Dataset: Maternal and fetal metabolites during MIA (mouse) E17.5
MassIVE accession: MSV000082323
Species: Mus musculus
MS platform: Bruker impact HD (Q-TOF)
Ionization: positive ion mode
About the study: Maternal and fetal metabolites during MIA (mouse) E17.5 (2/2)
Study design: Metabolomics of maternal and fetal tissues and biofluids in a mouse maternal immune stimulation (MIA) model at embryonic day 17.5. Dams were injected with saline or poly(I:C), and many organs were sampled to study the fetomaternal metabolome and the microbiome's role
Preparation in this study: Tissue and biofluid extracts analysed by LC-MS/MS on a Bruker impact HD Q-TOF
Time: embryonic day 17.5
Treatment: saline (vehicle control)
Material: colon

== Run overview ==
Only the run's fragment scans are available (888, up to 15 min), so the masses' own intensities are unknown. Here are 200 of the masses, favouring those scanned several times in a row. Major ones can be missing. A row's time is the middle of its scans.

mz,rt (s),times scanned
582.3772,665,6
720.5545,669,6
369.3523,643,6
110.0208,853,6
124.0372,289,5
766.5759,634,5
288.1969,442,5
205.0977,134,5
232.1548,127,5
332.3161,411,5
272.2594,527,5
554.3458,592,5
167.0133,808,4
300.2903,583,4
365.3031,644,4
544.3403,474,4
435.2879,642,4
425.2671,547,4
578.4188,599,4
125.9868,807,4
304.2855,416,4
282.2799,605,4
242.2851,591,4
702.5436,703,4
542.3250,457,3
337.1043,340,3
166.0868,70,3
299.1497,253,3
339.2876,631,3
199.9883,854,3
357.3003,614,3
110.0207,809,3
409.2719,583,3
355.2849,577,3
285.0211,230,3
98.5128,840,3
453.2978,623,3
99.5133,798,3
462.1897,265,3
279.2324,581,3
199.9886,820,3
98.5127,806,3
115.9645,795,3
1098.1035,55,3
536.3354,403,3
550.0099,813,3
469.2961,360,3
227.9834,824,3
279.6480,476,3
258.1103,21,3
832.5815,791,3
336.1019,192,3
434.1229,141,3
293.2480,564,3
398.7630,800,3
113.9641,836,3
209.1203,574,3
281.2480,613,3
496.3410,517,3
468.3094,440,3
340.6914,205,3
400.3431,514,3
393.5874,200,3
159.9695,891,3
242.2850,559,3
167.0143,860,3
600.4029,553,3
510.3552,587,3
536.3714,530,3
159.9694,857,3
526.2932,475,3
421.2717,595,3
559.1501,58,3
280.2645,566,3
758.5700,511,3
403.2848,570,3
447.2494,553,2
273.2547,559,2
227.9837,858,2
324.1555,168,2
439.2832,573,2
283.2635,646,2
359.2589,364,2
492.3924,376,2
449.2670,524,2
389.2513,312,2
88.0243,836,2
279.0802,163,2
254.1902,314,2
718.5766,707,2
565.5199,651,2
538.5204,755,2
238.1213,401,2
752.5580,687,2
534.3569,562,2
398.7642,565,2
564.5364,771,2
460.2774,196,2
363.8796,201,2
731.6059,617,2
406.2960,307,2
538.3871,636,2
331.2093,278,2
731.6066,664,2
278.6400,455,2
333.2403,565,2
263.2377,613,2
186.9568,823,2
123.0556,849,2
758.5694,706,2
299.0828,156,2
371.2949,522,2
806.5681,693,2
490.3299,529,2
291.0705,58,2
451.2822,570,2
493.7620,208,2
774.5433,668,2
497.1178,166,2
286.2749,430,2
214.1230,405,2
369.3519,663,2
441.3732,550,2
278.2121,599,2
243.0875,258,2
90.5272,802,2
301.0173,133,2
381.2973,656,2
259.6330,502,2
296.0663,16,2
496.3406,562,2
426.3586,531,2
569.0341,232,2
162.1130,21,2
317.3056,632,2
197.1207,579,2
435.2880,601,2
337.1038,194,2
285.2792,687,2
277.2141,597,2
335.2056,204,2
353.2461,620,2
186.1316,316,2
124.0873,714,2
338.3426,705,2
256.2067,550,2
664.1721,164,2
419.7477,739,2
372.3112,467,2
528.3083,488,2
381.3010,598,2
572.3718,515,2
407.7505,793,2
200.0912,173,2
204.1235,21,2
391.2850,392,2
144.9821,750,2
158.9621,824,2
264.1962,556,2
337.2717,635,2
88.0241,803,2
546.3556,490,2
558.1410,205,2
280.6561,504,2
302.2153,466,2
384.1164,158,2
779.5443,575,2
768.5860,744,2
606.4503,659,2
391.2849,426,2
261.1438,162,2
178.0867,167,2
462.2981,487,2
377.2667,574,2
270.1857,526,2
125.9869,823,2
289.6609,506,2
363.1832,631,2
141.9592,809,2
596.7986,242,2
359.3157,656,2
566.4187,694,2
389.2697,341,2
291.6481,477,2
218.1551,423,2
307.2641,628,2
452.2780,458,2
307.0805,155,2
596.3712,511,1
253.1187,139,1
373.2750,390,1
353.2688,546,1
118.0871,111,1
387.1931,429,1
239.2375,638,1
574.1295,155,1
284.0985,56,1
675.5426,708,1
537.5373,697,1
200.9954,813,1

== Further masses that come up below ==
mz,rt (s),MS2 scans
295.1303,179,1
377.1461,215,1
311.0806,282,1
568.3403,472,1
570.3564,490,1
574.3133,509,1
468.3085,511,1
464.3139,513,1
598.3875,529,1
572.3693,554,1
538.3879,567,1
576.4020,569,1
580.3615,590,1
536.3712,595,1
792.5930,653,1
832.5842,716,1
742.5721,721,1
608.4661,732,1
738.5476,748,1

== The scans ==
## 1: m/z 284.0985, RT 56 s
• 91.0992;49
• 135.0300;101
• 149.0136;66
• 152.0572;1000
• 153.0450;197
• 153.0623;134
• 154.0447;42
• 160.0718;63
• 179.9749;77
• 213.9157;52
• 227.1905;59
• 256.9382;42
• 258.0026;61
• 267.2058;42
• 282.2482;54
Likely Guanosine, Nc1nc2c(ncn2C2OC(CO)C(O)C2O)c(=O)[nH]1 or a close isomer (C10H13N5O5, [M+H]+). Estimated probability 0.71. Likely class: Purine nucleosides.
Peak assignments:
  m/z 152.0572 C5H6N5O+
  m/z 160.0718 C5H10N3O3+

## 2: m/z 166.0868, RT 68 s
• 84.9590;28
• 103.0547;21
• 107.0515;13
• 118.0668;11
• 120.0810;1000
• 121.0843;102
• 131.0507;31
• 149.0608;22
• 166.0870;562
[M+H]+ of Phenylalanine (C9H11NO2); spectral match. NC(Cc1ccccc1)C(=O)O. (Carboxylic acids and derivatives).
Peak assignments:
  m/z 103.0547 C8H7+ (loss of CH5NO2)
  m/z 120.0810 C8H10N+ (loss of CH2O2)
  m/z 149.0608 C9H9O2+ (loss of NH3)
  m/z 166.0870 C9H12NO2+ precursor

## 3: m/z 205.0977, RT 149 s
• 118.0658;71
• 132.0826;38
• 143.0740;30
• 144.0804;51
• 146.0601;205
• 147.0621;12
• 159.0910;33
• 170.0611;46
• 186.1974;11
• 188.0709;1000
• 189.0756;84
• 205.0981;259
[M+H]+ of Tryptophan (C11H12N2O2); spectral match. NC(Cc1c[nH]c2ccccc12)C(=O)O Could also be O=C(O)CNCc1c[nH]c2ccccc12. (Indoles and derivatives).
Peak assignments:
  m/z 118.0658 C8H8N+ (loss of C3H5NO2)
  m/z 144.0804 C10H10N+ (loss of CH3NO2)
  m/z 146.0601 C9H8NO+ (loss of C2H5NO)
  m/z 170.0611 C11H8NO+ (loss of H2O + NH3)
  m/z 188.0709 C11H10NO2+ (loss of NH3)
  m/z 205.0981 C11H13N2O2+ precursor

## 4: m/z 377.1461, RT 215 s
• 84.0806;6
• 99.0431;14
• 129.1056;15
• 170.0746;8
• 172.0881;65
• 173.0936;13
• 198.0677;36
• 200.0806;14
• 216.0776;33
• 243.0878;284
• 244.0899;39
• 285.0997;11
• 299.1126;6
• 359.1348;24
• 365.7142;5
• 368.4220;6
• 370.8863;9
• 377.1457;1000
Tentative: Riboflavin (C17H20N4O6, [M+H]+), Cc1cc2nc3c(=O)[nH]c(=O)nc-3n(CC(O)C(O)C(O)CO)c2cc1C, or a close isomer. Compound class: Organoheterocyclic compounds > Pteridines and derivatives.
Peak assignments:
  m/z 172.0881 C10H10N3+
  m/z 198.0677 C11H8N3O+
  m/z 377.1457 C17H21N4O6+ precursor

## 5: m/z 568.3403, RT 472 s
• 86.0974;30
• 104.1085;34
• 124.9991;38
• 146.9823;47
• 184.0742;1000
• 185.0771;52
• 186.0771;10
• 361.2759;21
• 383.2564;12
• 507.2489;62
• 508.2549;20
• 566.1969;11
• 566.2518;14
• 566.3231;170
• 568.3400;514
Probably LPC 22:6, C30H50NO7P, as [M+H]+. A better scan would help confirm this. Estimated probability 0.79.
Peak assignments:
  m/z 184.0742 C5H15NO4P+
  m/z 568.3400 C30H51NO7P+ precursor

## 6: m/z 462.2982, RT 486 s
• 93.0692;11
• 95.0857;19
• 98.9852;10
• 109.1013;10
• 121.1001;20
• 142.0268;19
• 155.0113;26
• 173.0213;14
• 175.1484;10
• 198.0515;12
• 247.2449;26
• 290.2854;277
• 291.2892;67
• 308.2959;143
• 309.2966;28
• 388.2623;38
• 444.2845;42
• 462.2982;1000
Probably LPE O-18:3, C23H44NO6P, as [M+H]+. Estimated probability 0.86.
Peak assignments:
  m/z 95.0857 C7H11+
  m/z 142.0268 C2H9NO4P+
  m/z 155.0113 C3H8O5P+
  m/z 173.0213 C3H10O6P+
  m/z 290.2854 C20H36N+
  m/z 308.2959 C20H38NO+
  m/z 388.2623 C20H39NO4P+ (loss of C3H6O2)
  m/z 462.2982 C23H45NO6P+ precursor

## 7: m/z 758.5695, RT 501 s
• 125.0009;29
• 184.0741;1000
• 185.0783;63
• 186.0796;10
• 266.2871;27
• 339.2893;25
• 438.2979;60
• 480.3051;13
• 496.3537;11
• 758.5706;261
Lipid: PC 34:2 (C42H80NO8P, [M+H]+). Only the total of carbons and double bonds is known.
Peak assignments:
  m/z 184.0741 C5H15NO4P+
  m/z 438.2979 C21H45NO6P+
  m/z 758.5706 C42H81NO8P+ precursor

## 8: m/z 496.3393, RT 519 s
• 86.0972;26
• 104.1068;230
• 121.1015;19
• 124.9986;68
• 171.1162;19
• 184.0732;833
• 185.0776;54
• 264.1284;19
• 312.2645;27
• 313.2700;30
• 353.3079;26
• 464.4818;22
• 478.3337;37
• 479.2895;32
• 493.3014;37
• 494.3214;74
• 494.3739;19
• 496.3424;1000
[M+H]+ of LPC 16:0, C24H50NO7P (rule-based lipid annotation).
Peak assignments:
  m/z 104.1068 C5H14NO+
  m/z 184.0732 C5H15NO4P+
  m/z 496.3424 C24H51NO7P+ precursor

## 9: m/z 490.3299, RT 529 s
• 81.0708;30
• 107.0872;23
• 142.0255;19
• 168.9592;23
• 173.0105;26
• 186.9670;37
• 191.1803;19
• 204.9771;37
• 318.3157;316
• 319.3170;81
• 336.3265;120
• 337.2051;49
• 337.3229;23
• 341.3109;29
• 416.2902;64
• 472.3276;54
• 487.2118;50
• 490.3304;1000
Probably LPE O-20:3, C25H48NO6P, as [M+H]+. Estimated probability 0.76.
Peak assignments:
  m/z 81.0708 C6H9+
  m/z 191.1803 C14H23+
  m/z 318.3157 C22H40N+
  m/z 336.3265 C22H42NO+
  m/z 490.3304 C25H49NO6P+ precursor

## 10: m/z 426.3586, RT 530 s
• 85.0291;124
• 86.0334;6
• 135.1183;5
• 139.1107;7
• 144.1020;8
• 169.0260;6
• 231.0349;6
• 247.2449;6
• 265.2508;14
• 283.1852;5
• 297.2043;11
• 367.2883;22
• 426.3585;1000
CAR 18:1, C25H47NO4, [M+H]+ (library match). Belongs to acylcarnitine.
Peak assignments:
  m/z 85.0291 C4H5O2+
  m/z 135.1183 C10H15+
  m/z 144.1020 C7H14NO2+
  m/z 426.3585 C25H48NO4+ precursor

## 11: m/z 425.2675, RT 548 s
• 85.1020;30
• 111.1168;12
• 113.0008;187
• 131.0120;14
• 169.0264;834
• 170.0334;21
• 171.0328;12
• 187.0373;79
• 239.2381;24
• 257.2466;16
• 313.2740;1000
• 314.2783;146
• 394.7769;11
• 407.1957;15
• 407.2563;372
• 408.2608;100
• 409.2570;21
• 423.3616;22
[M+H]+ of C20H41O7P; a weak lead is CCCCCCCCCCCCCCCC(=O)OCC(O)COP(=O)(O)OC or something close to it. Estimated probability 0.52. Likely class: Glycerophospholipids.
Peak assignments:
  m/z 113.0008 CH6O4P+
  m/z 169.0264 C4H10O5P+
  m/z 187.0373 C4H12O6P+
  m/z 313.2740 C19H37O3+
  m/z 407.2563 C20H40O6P+ (loss of H2O)
Chance of each structure for C20H41O7P [M+H]+:
  CCCCCCCCCCCCCCCC(=O)OCC(O)COP(=O)(O)OC (0.39)
  CCCCCCCCCCCCCCCC(=O)OC(CO)COP(=O)(O)OC (in silico) (0.04)
  none of these (0.57)

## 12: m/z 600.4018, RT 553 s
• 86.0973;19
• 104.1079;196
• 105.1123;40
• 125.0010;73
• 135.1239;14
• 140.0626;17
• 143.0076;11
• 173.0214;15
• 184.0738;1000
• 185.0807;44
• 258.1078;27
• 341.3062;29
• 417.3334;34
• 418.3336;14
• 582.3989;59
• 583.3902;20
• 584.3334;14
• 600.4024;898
Level 3: LPC 24:4 | C32H58NO7P | [M+H]+.
Peak assignments:
  m/z 104.1079 C5H14NO+
  m/z 125.0010 C2H6O4P+
  m/z 184.0738 C5H15NO4P+
  m/z 185.0807 C9H13O4+
  m/z 600.4024 C32H59NO7P+ precursor

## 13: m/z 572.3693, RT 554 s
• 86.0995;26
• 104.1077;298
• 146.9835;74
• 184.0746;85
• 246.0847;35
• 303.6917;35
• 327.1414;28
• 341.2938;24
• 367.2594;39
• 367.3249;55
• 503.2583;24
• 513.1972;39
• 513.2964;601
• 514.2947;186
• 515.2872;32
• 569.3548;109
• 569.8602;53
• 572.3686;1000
Probably LPC 20:1, C28H56NO7P, as [M+Na]+. Estimated probability 0.76.
Peak assignments:
  m/z 104.1077 C5H14NO+
  m/z 513.2964 C25H47NaO7P+ (loss of C3H9N)
  m/z 572.3686 C28H56NNaO7P+ precursor

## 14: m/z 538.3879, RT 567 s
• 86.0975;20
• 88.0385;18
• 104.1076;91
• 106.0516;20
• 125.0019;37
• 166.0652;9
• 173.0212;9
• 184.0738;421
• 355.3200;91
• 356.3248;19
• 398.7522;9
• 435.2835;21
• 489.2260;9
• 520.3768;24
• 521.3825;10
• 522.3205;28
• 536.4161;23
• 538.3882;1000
LPC 19:0, C27H56NO7P, [M+H]+; lysophosphatidylcholine by its class-specific fragments. The spectrum gives chain length, not branching or attachment site.
Peak assignments:
  m/z 86.0975 C5H12N+
  m/z 104.1076 C5H14NO+
  m/z 184.0738 C5H15NO4P+
  m/z 520.3768 C27H55NO6P+ (loss of H2O)
  m/z 538.3882 C27H57NO7P+ precursor

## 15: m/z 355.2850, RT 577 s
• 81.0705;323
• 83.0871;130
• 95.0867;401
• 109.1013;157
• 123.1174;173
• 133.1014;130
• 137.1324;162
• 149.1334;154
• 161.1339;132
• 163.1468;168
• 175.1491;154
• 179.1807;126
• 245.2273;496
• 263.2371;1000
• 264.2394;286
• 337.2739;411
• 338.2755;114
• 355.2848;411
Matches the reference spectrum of MG 18:2: C21H38O4, ion [M+H]+. Class: monoacylglycerol.
Peak assignments:
  m/z 81.0705 C6H9+
  m/z 95.0867 C7H11+
  m/z 109.1013 C8H13+
  m/z 123.1174 C9H15+
  m/z 133.1014 C10H13+
  m/z 137.1324 C10H17+
  m/z 149.1334 C11H17+
  m/z 161.1339 C12H17+
  m/z 175.1491 C13H19+
  m/z 179.1807 C13H23+
  m/z 245.2273 C18H29+
  m/z 263.2371 C18H31O+ (loss of C3H8O3)
  m/z 337.2739 C21H37O3+ (loss of H2O)
  m/z 355.2848 C21H39O4+ precursor

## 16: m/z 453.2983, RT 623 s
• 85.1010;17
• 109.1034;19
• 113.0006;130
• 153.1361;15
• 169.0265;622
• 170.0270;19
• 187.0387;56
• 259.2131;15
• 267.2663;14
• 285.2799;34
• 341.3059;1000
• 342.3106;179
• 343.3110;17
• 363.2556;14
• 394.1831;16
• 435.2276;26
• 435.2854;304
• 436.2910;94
A weak lead: LPA 19:0, C22H45O7P, [M+H]+. This ion alone may not settle the call. Estimated probability 0.58.
Peak assignments:
  m/z 113.0006 CH6O4P+
  m/z 169.0265 C4H10O5P+
  m/z 341.3059 C21H41O3+

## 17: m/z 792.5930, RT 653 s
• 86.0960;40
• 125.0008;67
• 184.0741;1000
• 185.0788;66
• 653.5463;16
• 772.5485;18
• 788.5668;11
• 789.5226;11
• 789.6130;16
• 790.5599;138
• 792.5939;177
[M+H]+ of PC O-38:6, C46H82NO7P (rule-based lipid annotation).
Peak assignments:
  m/z 125.0008 C2H6O4P+
  m/z 184.0741 C5H15NO4P+
  m/z 792.5939 C46H83NO7P+ precursor

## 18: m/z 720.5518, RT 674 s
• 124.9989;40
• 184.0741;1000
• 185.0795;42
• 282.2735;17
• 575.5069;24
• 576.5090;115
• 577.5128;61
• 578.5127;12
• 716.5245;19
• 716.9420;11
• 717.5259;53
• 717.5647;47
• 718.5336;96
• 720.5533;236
PC 31:0, C39H78NO8P, [M+H]+; phosphatidylcholine by its class-specific fragments. Sum composition; the individual chains are not resolved.
Peak assignments:
  m/z 184.0741 C5H15NO4P+
  m/z 720.5533 C39H79NO8P+ precursor

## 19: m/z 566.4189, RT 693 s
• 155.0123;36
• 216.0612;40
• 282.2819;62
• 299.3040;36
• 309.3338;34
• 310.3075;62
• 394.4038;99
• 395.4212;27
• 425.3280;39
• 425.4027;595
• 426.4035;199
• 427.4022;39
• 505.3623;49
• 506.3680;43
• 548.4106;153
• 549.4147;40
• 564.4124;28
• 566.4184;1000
[M+H]+ of LPE 24:0, C29H60NO7P (rule-based lipid annotation).
Peak assignments:
  m/z 548.4106 C29H59NO6P+ (loss of H2O)
  m/z 566.4184 C29H61NO7P+ precursor

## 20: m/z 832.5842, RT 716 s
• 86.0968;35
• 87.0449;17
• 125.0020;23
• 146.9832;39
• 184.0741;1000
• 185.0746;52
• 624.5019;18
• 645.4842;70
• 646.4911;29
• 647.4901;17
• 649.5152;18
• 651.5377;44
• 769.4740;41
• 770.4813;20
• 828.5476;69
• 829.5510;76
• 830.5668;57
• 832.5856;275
Probably PC 40:7, C48H82NO8P, as [M+H]+. A better scan would help confirm this. Estimated probability 0.83.
Peak assignments:
  m/z 184.0741 C5H15NO4P+
  m/z 651.5377 C43H71O4+
  m/z 832.5856 C48H83NO8P+ precursor

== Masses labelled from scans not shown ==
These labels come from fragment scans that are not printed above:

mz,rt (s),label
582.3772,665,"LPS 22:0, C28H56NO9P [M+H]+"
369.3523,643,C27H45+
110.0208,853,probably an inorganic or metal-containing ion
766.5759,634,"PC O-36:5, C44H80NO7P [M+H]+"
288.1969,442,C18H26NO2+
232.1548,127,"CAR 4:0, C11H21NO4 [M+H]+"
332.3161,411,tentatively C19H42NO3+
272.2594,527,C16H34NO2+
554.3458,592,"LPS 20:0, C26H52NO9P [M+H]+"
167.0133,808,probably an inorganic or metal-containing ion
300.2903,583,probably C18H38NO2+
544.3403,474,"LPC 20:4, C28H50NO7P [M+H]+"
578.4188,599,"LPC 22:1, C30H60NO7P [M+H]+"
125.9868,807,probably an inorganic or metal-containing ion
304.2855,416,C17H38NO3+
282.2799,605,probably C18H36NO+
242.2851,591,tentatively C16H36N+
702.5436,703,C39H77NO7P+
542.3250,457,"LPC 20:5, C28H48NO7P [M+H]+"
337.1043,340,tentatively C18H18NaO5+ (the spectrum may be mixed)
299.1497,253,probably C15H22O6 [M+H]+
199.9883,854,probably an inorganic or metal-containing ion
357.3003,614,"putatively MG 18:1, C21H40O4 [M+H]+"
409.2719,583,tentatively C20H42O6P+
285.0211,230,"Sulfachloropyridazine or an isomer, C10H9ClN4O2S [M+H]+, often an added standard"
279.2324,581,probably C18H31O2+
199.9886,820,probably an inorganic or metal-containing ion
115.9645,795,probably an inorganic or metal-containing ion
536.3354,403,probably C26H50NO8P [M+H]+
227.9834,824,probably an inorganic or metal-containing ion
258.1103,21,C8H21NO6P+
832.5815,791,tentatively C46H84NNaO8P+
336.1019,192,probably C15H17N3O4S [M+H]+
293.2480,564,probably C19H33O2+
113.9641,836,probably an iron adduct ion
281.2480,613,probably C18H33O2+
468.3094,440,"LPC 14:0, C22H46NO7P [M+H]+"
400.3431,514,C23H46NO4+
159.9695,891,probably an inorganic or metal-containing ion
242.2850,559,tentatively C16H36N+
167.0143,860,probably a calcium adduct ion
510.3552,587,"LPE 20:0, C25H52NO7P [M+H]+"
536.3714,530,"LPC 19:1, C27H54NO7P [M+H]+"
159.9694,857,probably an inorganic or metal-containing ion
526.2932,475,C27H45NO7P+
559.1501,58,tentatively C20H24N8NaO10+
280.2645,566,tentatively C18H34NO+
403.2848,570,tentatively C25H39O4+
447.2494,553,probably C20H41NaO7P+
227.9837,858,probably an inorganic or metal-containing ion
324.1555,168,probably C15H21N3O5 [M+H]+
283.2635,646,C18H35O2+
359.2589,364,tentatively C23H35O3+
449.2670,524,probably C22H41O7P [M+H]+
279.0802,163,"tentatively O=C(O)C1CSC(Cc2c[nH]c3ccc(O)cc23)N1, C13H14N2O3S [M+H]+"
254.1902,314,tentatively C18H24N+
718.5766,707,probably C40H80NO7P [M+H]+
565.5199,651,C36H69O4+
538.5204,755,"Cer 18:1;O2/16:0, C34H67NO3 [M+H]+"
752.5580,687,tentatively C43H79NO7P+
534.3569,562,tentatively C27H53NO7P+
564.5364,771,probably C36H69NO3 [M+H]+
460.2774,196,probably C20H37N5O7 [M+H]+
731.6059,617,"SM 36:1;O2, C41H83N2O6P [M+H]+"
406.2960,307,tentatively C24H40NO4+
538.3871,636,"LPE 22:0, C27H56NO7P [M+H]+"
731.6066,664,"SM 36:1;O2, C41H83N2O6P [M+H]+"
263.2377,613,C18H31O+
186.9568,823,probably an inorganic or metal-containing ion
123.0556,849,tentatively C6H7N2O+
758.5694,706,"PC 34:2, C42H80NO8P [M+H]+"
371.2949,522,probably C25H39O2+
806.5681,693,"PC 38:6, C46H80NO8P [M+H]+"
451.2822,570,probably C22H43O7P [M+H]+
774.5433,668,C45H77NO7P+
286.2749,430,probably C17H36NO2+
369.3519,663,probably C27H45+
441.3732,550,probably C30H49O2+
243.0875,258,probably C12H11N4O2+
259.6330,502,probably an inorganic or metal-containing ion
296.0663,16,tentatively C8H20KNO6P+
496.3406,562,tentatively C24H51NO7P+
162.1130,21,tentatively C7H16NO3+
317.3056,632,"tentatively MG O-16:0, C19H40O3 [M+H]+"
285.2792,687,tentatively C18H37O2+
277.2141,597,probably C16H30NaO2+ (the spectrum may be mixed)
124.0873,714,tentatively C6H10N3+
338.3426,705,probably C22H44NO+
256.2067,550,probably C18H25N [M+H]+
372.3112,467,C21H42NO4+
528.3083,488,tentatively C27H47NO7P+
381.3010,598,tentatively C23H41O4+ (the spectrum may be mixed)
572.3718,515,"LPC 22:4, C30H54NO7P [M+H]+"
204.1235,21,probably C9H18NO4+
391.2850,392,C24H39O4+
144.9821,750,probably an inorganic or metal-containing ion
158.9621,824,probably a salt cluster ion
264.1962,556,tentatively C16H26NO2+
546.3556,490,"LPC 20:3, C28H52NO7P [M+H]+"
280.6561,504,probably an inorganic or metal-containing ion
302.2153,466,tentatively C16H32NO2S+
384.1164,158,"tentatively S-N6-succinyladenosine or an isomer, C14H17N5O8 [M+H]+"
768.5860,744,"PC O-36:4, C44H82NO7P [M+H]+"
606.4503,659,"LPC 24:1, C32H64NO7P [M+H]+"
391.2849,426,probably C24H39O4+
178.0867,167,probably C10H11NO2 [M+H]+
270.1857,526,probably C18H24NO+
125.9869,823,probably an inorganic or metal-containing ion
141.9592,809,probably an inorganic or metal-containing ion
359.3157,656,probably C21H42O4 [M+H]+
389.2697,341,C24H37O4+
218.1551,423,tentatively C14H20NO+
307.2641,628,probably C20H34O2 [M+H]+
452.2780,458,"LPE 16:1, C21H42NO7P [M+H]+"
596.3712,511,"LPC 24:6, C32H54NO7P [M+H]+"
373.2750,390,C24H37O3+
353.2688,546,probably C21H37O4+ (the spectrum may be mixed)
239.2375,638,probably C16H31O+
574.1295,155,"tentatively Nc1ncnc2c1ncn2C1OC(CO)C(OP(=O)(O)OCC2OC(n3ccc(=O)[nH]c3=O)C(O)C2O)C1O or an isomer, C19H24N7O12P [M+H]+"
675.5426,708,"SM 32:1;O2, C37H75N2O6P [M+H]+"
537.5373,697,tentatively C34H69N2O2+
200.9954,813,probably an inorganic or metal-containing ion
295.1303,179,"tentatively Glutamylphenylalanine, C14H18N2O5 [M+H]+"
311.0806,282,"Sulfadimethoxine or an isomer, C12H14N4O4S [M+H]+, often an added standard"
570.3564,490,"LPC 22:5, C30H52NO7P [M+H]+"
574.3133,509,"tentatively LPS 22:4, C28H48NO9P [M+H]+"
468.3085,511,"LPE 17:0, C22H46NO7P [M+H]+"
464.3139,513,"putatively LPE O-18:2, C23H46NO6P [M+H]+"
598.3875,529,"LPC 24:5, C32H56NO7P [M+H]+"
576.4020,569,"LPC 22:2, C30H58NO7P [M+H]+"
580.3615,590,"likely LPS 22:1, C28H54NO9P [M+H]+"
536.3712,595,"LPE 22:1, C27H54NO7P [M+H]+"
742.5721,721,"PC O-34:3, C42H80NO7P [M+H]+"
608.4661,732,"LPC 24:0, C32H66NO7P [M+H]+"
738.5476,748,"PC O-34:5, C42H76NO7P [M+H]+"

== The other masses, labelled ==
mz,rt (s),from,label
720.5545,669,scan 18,"PC 31:0, C39H78NO8P [M+H]+"
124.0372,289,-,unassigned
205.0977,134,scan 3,"putatively Tryptophan or an isomer, C11H12N2O2 [M+H]+"
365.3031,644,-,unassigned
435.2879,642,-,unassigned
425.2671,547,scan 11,"tentatively CCCCCCCCCCCCCCCC(=O)OCC(O)COP(=O)(O)OC or an isomer, C20H41O7P [M+H]+"
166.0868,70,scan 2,"putatively Phenylalanine, C9H11NO2 [M+H]+"
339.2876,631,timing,probably [M+Na]+ of the molecule that gives 317.3056 (tentatively MG O-16:0)
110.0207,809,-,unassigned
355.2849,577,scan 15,"putatively MG 18:2, C21H38O4 [M+H]+"
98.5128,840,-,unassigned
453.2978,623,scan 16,"tentatively LPA 19:0, C22H45O7P [M+H]+"
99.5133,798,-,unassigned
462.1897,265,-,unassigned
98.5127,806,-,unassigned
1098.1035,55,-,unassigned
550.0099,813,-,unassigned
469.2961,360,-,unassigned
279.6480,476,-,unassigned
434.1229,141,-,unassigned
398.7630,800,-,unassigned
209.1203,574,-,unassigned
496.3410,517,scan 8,"LPC 16:0, C24H50NO7P [M+H]+"
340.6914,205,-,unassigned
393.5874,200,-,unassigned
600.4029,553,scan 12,"LPC 24:4, C32H58NO7P [M+H]+"
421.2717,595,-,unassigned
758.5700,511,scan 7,"PC 34:2, C42H80NO8P [M+H]+"
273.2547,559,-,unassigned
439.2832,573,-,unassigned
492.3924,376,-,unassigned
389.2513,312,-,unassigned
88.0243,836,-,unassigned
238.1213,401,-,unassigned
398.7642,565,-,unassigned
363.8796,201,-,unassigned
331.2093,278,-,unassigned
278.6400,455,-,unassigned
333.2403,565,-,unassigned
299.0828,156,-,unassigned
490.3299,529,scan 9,"likely LPE O-20:3, C25H48NO6P [M+H]+"
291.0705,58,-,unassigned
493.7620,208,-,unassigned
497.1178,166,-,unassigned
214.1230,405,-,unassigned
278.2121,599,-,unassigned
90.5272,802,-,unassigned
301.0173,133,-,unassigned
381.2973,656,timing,probably [M+Na]+ of the molecule that gives 359.3157 (C21H42O4)
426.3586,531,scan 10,"putatively CAR 18:1, C25H47NO4 [M+H]+"
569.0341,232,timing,"probably [2M+H]+ of the molecule that gives 285.0211 (Sulfachloropyridazine or an isomer), often an added standard"
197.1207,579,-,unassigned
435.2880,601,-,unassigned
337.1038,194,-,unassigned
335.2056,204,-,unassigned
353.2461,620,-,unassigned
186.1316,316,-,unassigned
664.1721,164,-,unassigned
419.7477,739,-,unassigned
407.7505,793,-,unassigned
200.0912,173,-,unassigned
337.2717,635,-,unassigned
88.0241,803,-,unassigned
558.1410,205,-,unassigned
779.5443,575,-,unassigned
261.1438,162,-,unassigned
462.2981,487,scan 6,"likely LPE O-18:3, C23H44NO6P [M+H]+"
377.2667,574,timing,probably [M+Na]+ of the molecule that gives 355.2849 (putatively MG 18:2)
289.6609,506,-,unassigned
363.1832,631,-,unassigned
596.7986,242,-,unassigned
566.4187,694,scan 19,"LPE 24:0, C29H60NO7P [M+H]+"
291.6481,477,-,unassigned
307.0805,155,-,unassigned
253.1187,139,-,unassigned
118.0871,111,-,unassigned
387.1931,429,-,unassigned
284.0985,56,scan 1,"likely Guanosine or an isomer, C10H13N5O5 [M+H]+"
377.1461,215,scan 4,"tentatively Riboflavin or an isomer, C17H20N4O6 [M+H]+"
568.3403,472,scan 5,"likely LPC 22:6, C30H50NO7P [M+H]+"
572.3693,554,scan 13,"likely LPC 20:1, C28H56NO7P [M+Na]+"
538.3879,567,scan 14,"LPC 19:0, C27H56NO7P [M+H]+"
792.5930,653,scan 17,"PC O-38:6, C46H82NO7P [M+H]+"
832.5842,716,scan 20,"likely PC 40:7, C48H82NO8P [M+H]+"

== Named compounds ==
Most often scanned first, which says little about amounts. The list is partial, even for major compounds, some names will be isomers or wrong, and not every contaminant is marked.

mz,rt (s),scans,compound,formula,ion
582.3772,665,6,LPS 22:0,C28H56NO9P,[M+H]+
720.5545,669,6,PC 31:0,C39H78NO8P,[M+H]+
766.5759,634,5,PC O-36:5,C44H80NO7P,[M+H]+
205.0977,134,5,putatively Tryptophan or an isomer,C11H12N2O2,[M+H]+
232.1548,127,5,CAR 4:0,C11H21NO4,[M+H]+
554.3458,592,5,LPS 20:0,C26H52NO9P,[M+H]+
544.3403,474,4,LPC 20:4,C28H50NO7P,[M+H]+
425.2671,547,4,tentatively CCCCCCCCCCCCCCCC(=O)OCC(O)COP(=O)(O)OC or an isomer,C20H41O7P,[M+H]+
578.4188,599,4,LPC 22:1,C30H60NO7P,[M+H]+
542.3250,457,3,LPC 20:5,C28H48NO7P,[M+H]+
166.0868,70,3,putatively Phenylalanine,C9H11NO2,[M+H]+
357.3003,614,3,putatively MG 18:1,C21H40O4,[M+H]+
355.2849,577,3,putatively MG 18:2,C21H38O4,[M+H]+
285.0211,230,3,"Sulfachloropyridazine or an isomer, often an added standard",C10H9ClN4O2S,[M+H]+
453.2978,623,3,tentatively LPA 19:0,C22H45O7P,[M+H]+
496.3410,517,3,LPC 16:0,C24H50NO7P,[M+H]+
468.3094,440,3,LPC 14:0,C22H46NO7P,[M+H]+
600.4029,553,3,LPC 24:4,C32H58NO7P,[M+H]+
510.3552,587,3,LPE 20:0,C25H52NO7P,[M+H]+
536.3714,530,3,LPC 19:1,C27H54NO7P,[M+H]+
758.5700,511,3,PC 34:2,C42H80NO8P,[M+H]+
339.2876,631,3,tentatively MG O-16:0,C19H40O3,probably [M+Na]+
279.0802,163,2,tentatively O=C(O)C1CSC(Cc2c[nH]c3ccc(O)cc23)N1,C13H14N2O3S,[M+H]+
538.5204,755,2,Cer 18:1;O2/16:0,C34H67NO3,[M+H]+
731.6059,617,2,SM 36:1;O2,C41H83N2O6P,[M+H]+
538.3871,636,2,LPE 22:0,C27H56NO7P,[M+H]+
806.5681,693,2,PC 38:6,C46H80NO8P,[M+H]+
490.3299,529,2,likely LPE O-20:3,C25H48NO6P,[M+H]+
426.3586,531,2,putatively CAR 18:1,C25H47NO4,[M+H]+
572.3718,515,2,LPC 22:4,C30H54NO7P,[M+H]+
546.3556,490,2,LPC 20:3,C28H52NO7P,[M+H]+
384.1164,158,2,tentatively S-N6-succinyladenosine or an isomer,C14H17N5O8,[M+H]+
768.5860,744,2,PC O-36:4,C44H82NO7P,[M+H]+
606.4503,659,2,LPC 24:1,C32H64NO7P,[M+H]+
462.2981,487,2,likely LPE O-18:3,C23H44NO6P,[M+H]+
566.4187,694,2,LPE 24:0,C29H60NO7P,[M+H]+
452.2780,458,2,LPE 16:1,C21H42NO7P,[M+H]+
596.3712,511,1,LPC 24:6,C32H54NO7P,[M+H]+
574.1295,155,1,tentatively Nc1ncnc2c1ncn2C1OC(CO)C(OP(=O)(O)OCC2OC(n3ccc(=O)[nH]c3=O)C(O)C2O)C1O or an isomer,C19H24N7O12P,[M+H]+
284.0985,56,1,likely Guanosine or an isomer,C10H13N5O5,[M+H]+
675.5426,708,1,SM 32:1;O2,C37H75N2O6P,[M+H]+
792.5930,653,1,PC O-38:6,C46H82NO7P,[M+H]+
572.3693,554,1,likely LPC 20:1,C28H56NO7P,[M+Na]+
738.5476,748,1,PC O-34:5,C42H76NO7P,[M+H]+
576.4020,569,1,LPC 22:2,C30H58NO7P,[M+H]+
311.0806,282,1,"Sulfadimethoxine or an isomer, often an added standard",C12H14N4O4S,[M+H]+
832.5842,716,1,likely PC 40:7,C48H82NO8P,[M+H]+
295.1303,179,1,tentatively Glutamylphenylalanine,C14H18N2O5,[M+H]+
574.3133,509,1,tentatively LPS 22:4,C28H48NO9P,[M+H]+
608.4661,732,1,LPC 24:0,C32H66NO7P,[M+H]+
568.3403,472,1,likely LPC 22:6,C30H50NO7P,[M+H]+
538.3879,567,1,LPC 19:0,C27H56NO7P,[M+H]+
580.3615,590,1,likely LPS 22:1,C28H54NO9P,[M+H]+
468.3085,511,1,LPE 17:0,C22H46NO7P,[M+H]+
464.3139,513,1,putatively LPE O-18:2,C23H46NO6P,[M+H]+
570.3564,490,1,LPC 22:5,C30H52NO7P,[M+H]+
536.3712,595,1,LPE 22:1,C27H54NO7P,[M+H]+
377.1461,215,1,tentatively Riboflavin or an isomer,C17H20N4O6,[M+H]+
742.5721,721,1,PC O-34:3,C42H80NO7P,[M+H]+
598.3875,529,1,LPC 24:5,C32H56NO7P,[M+H]+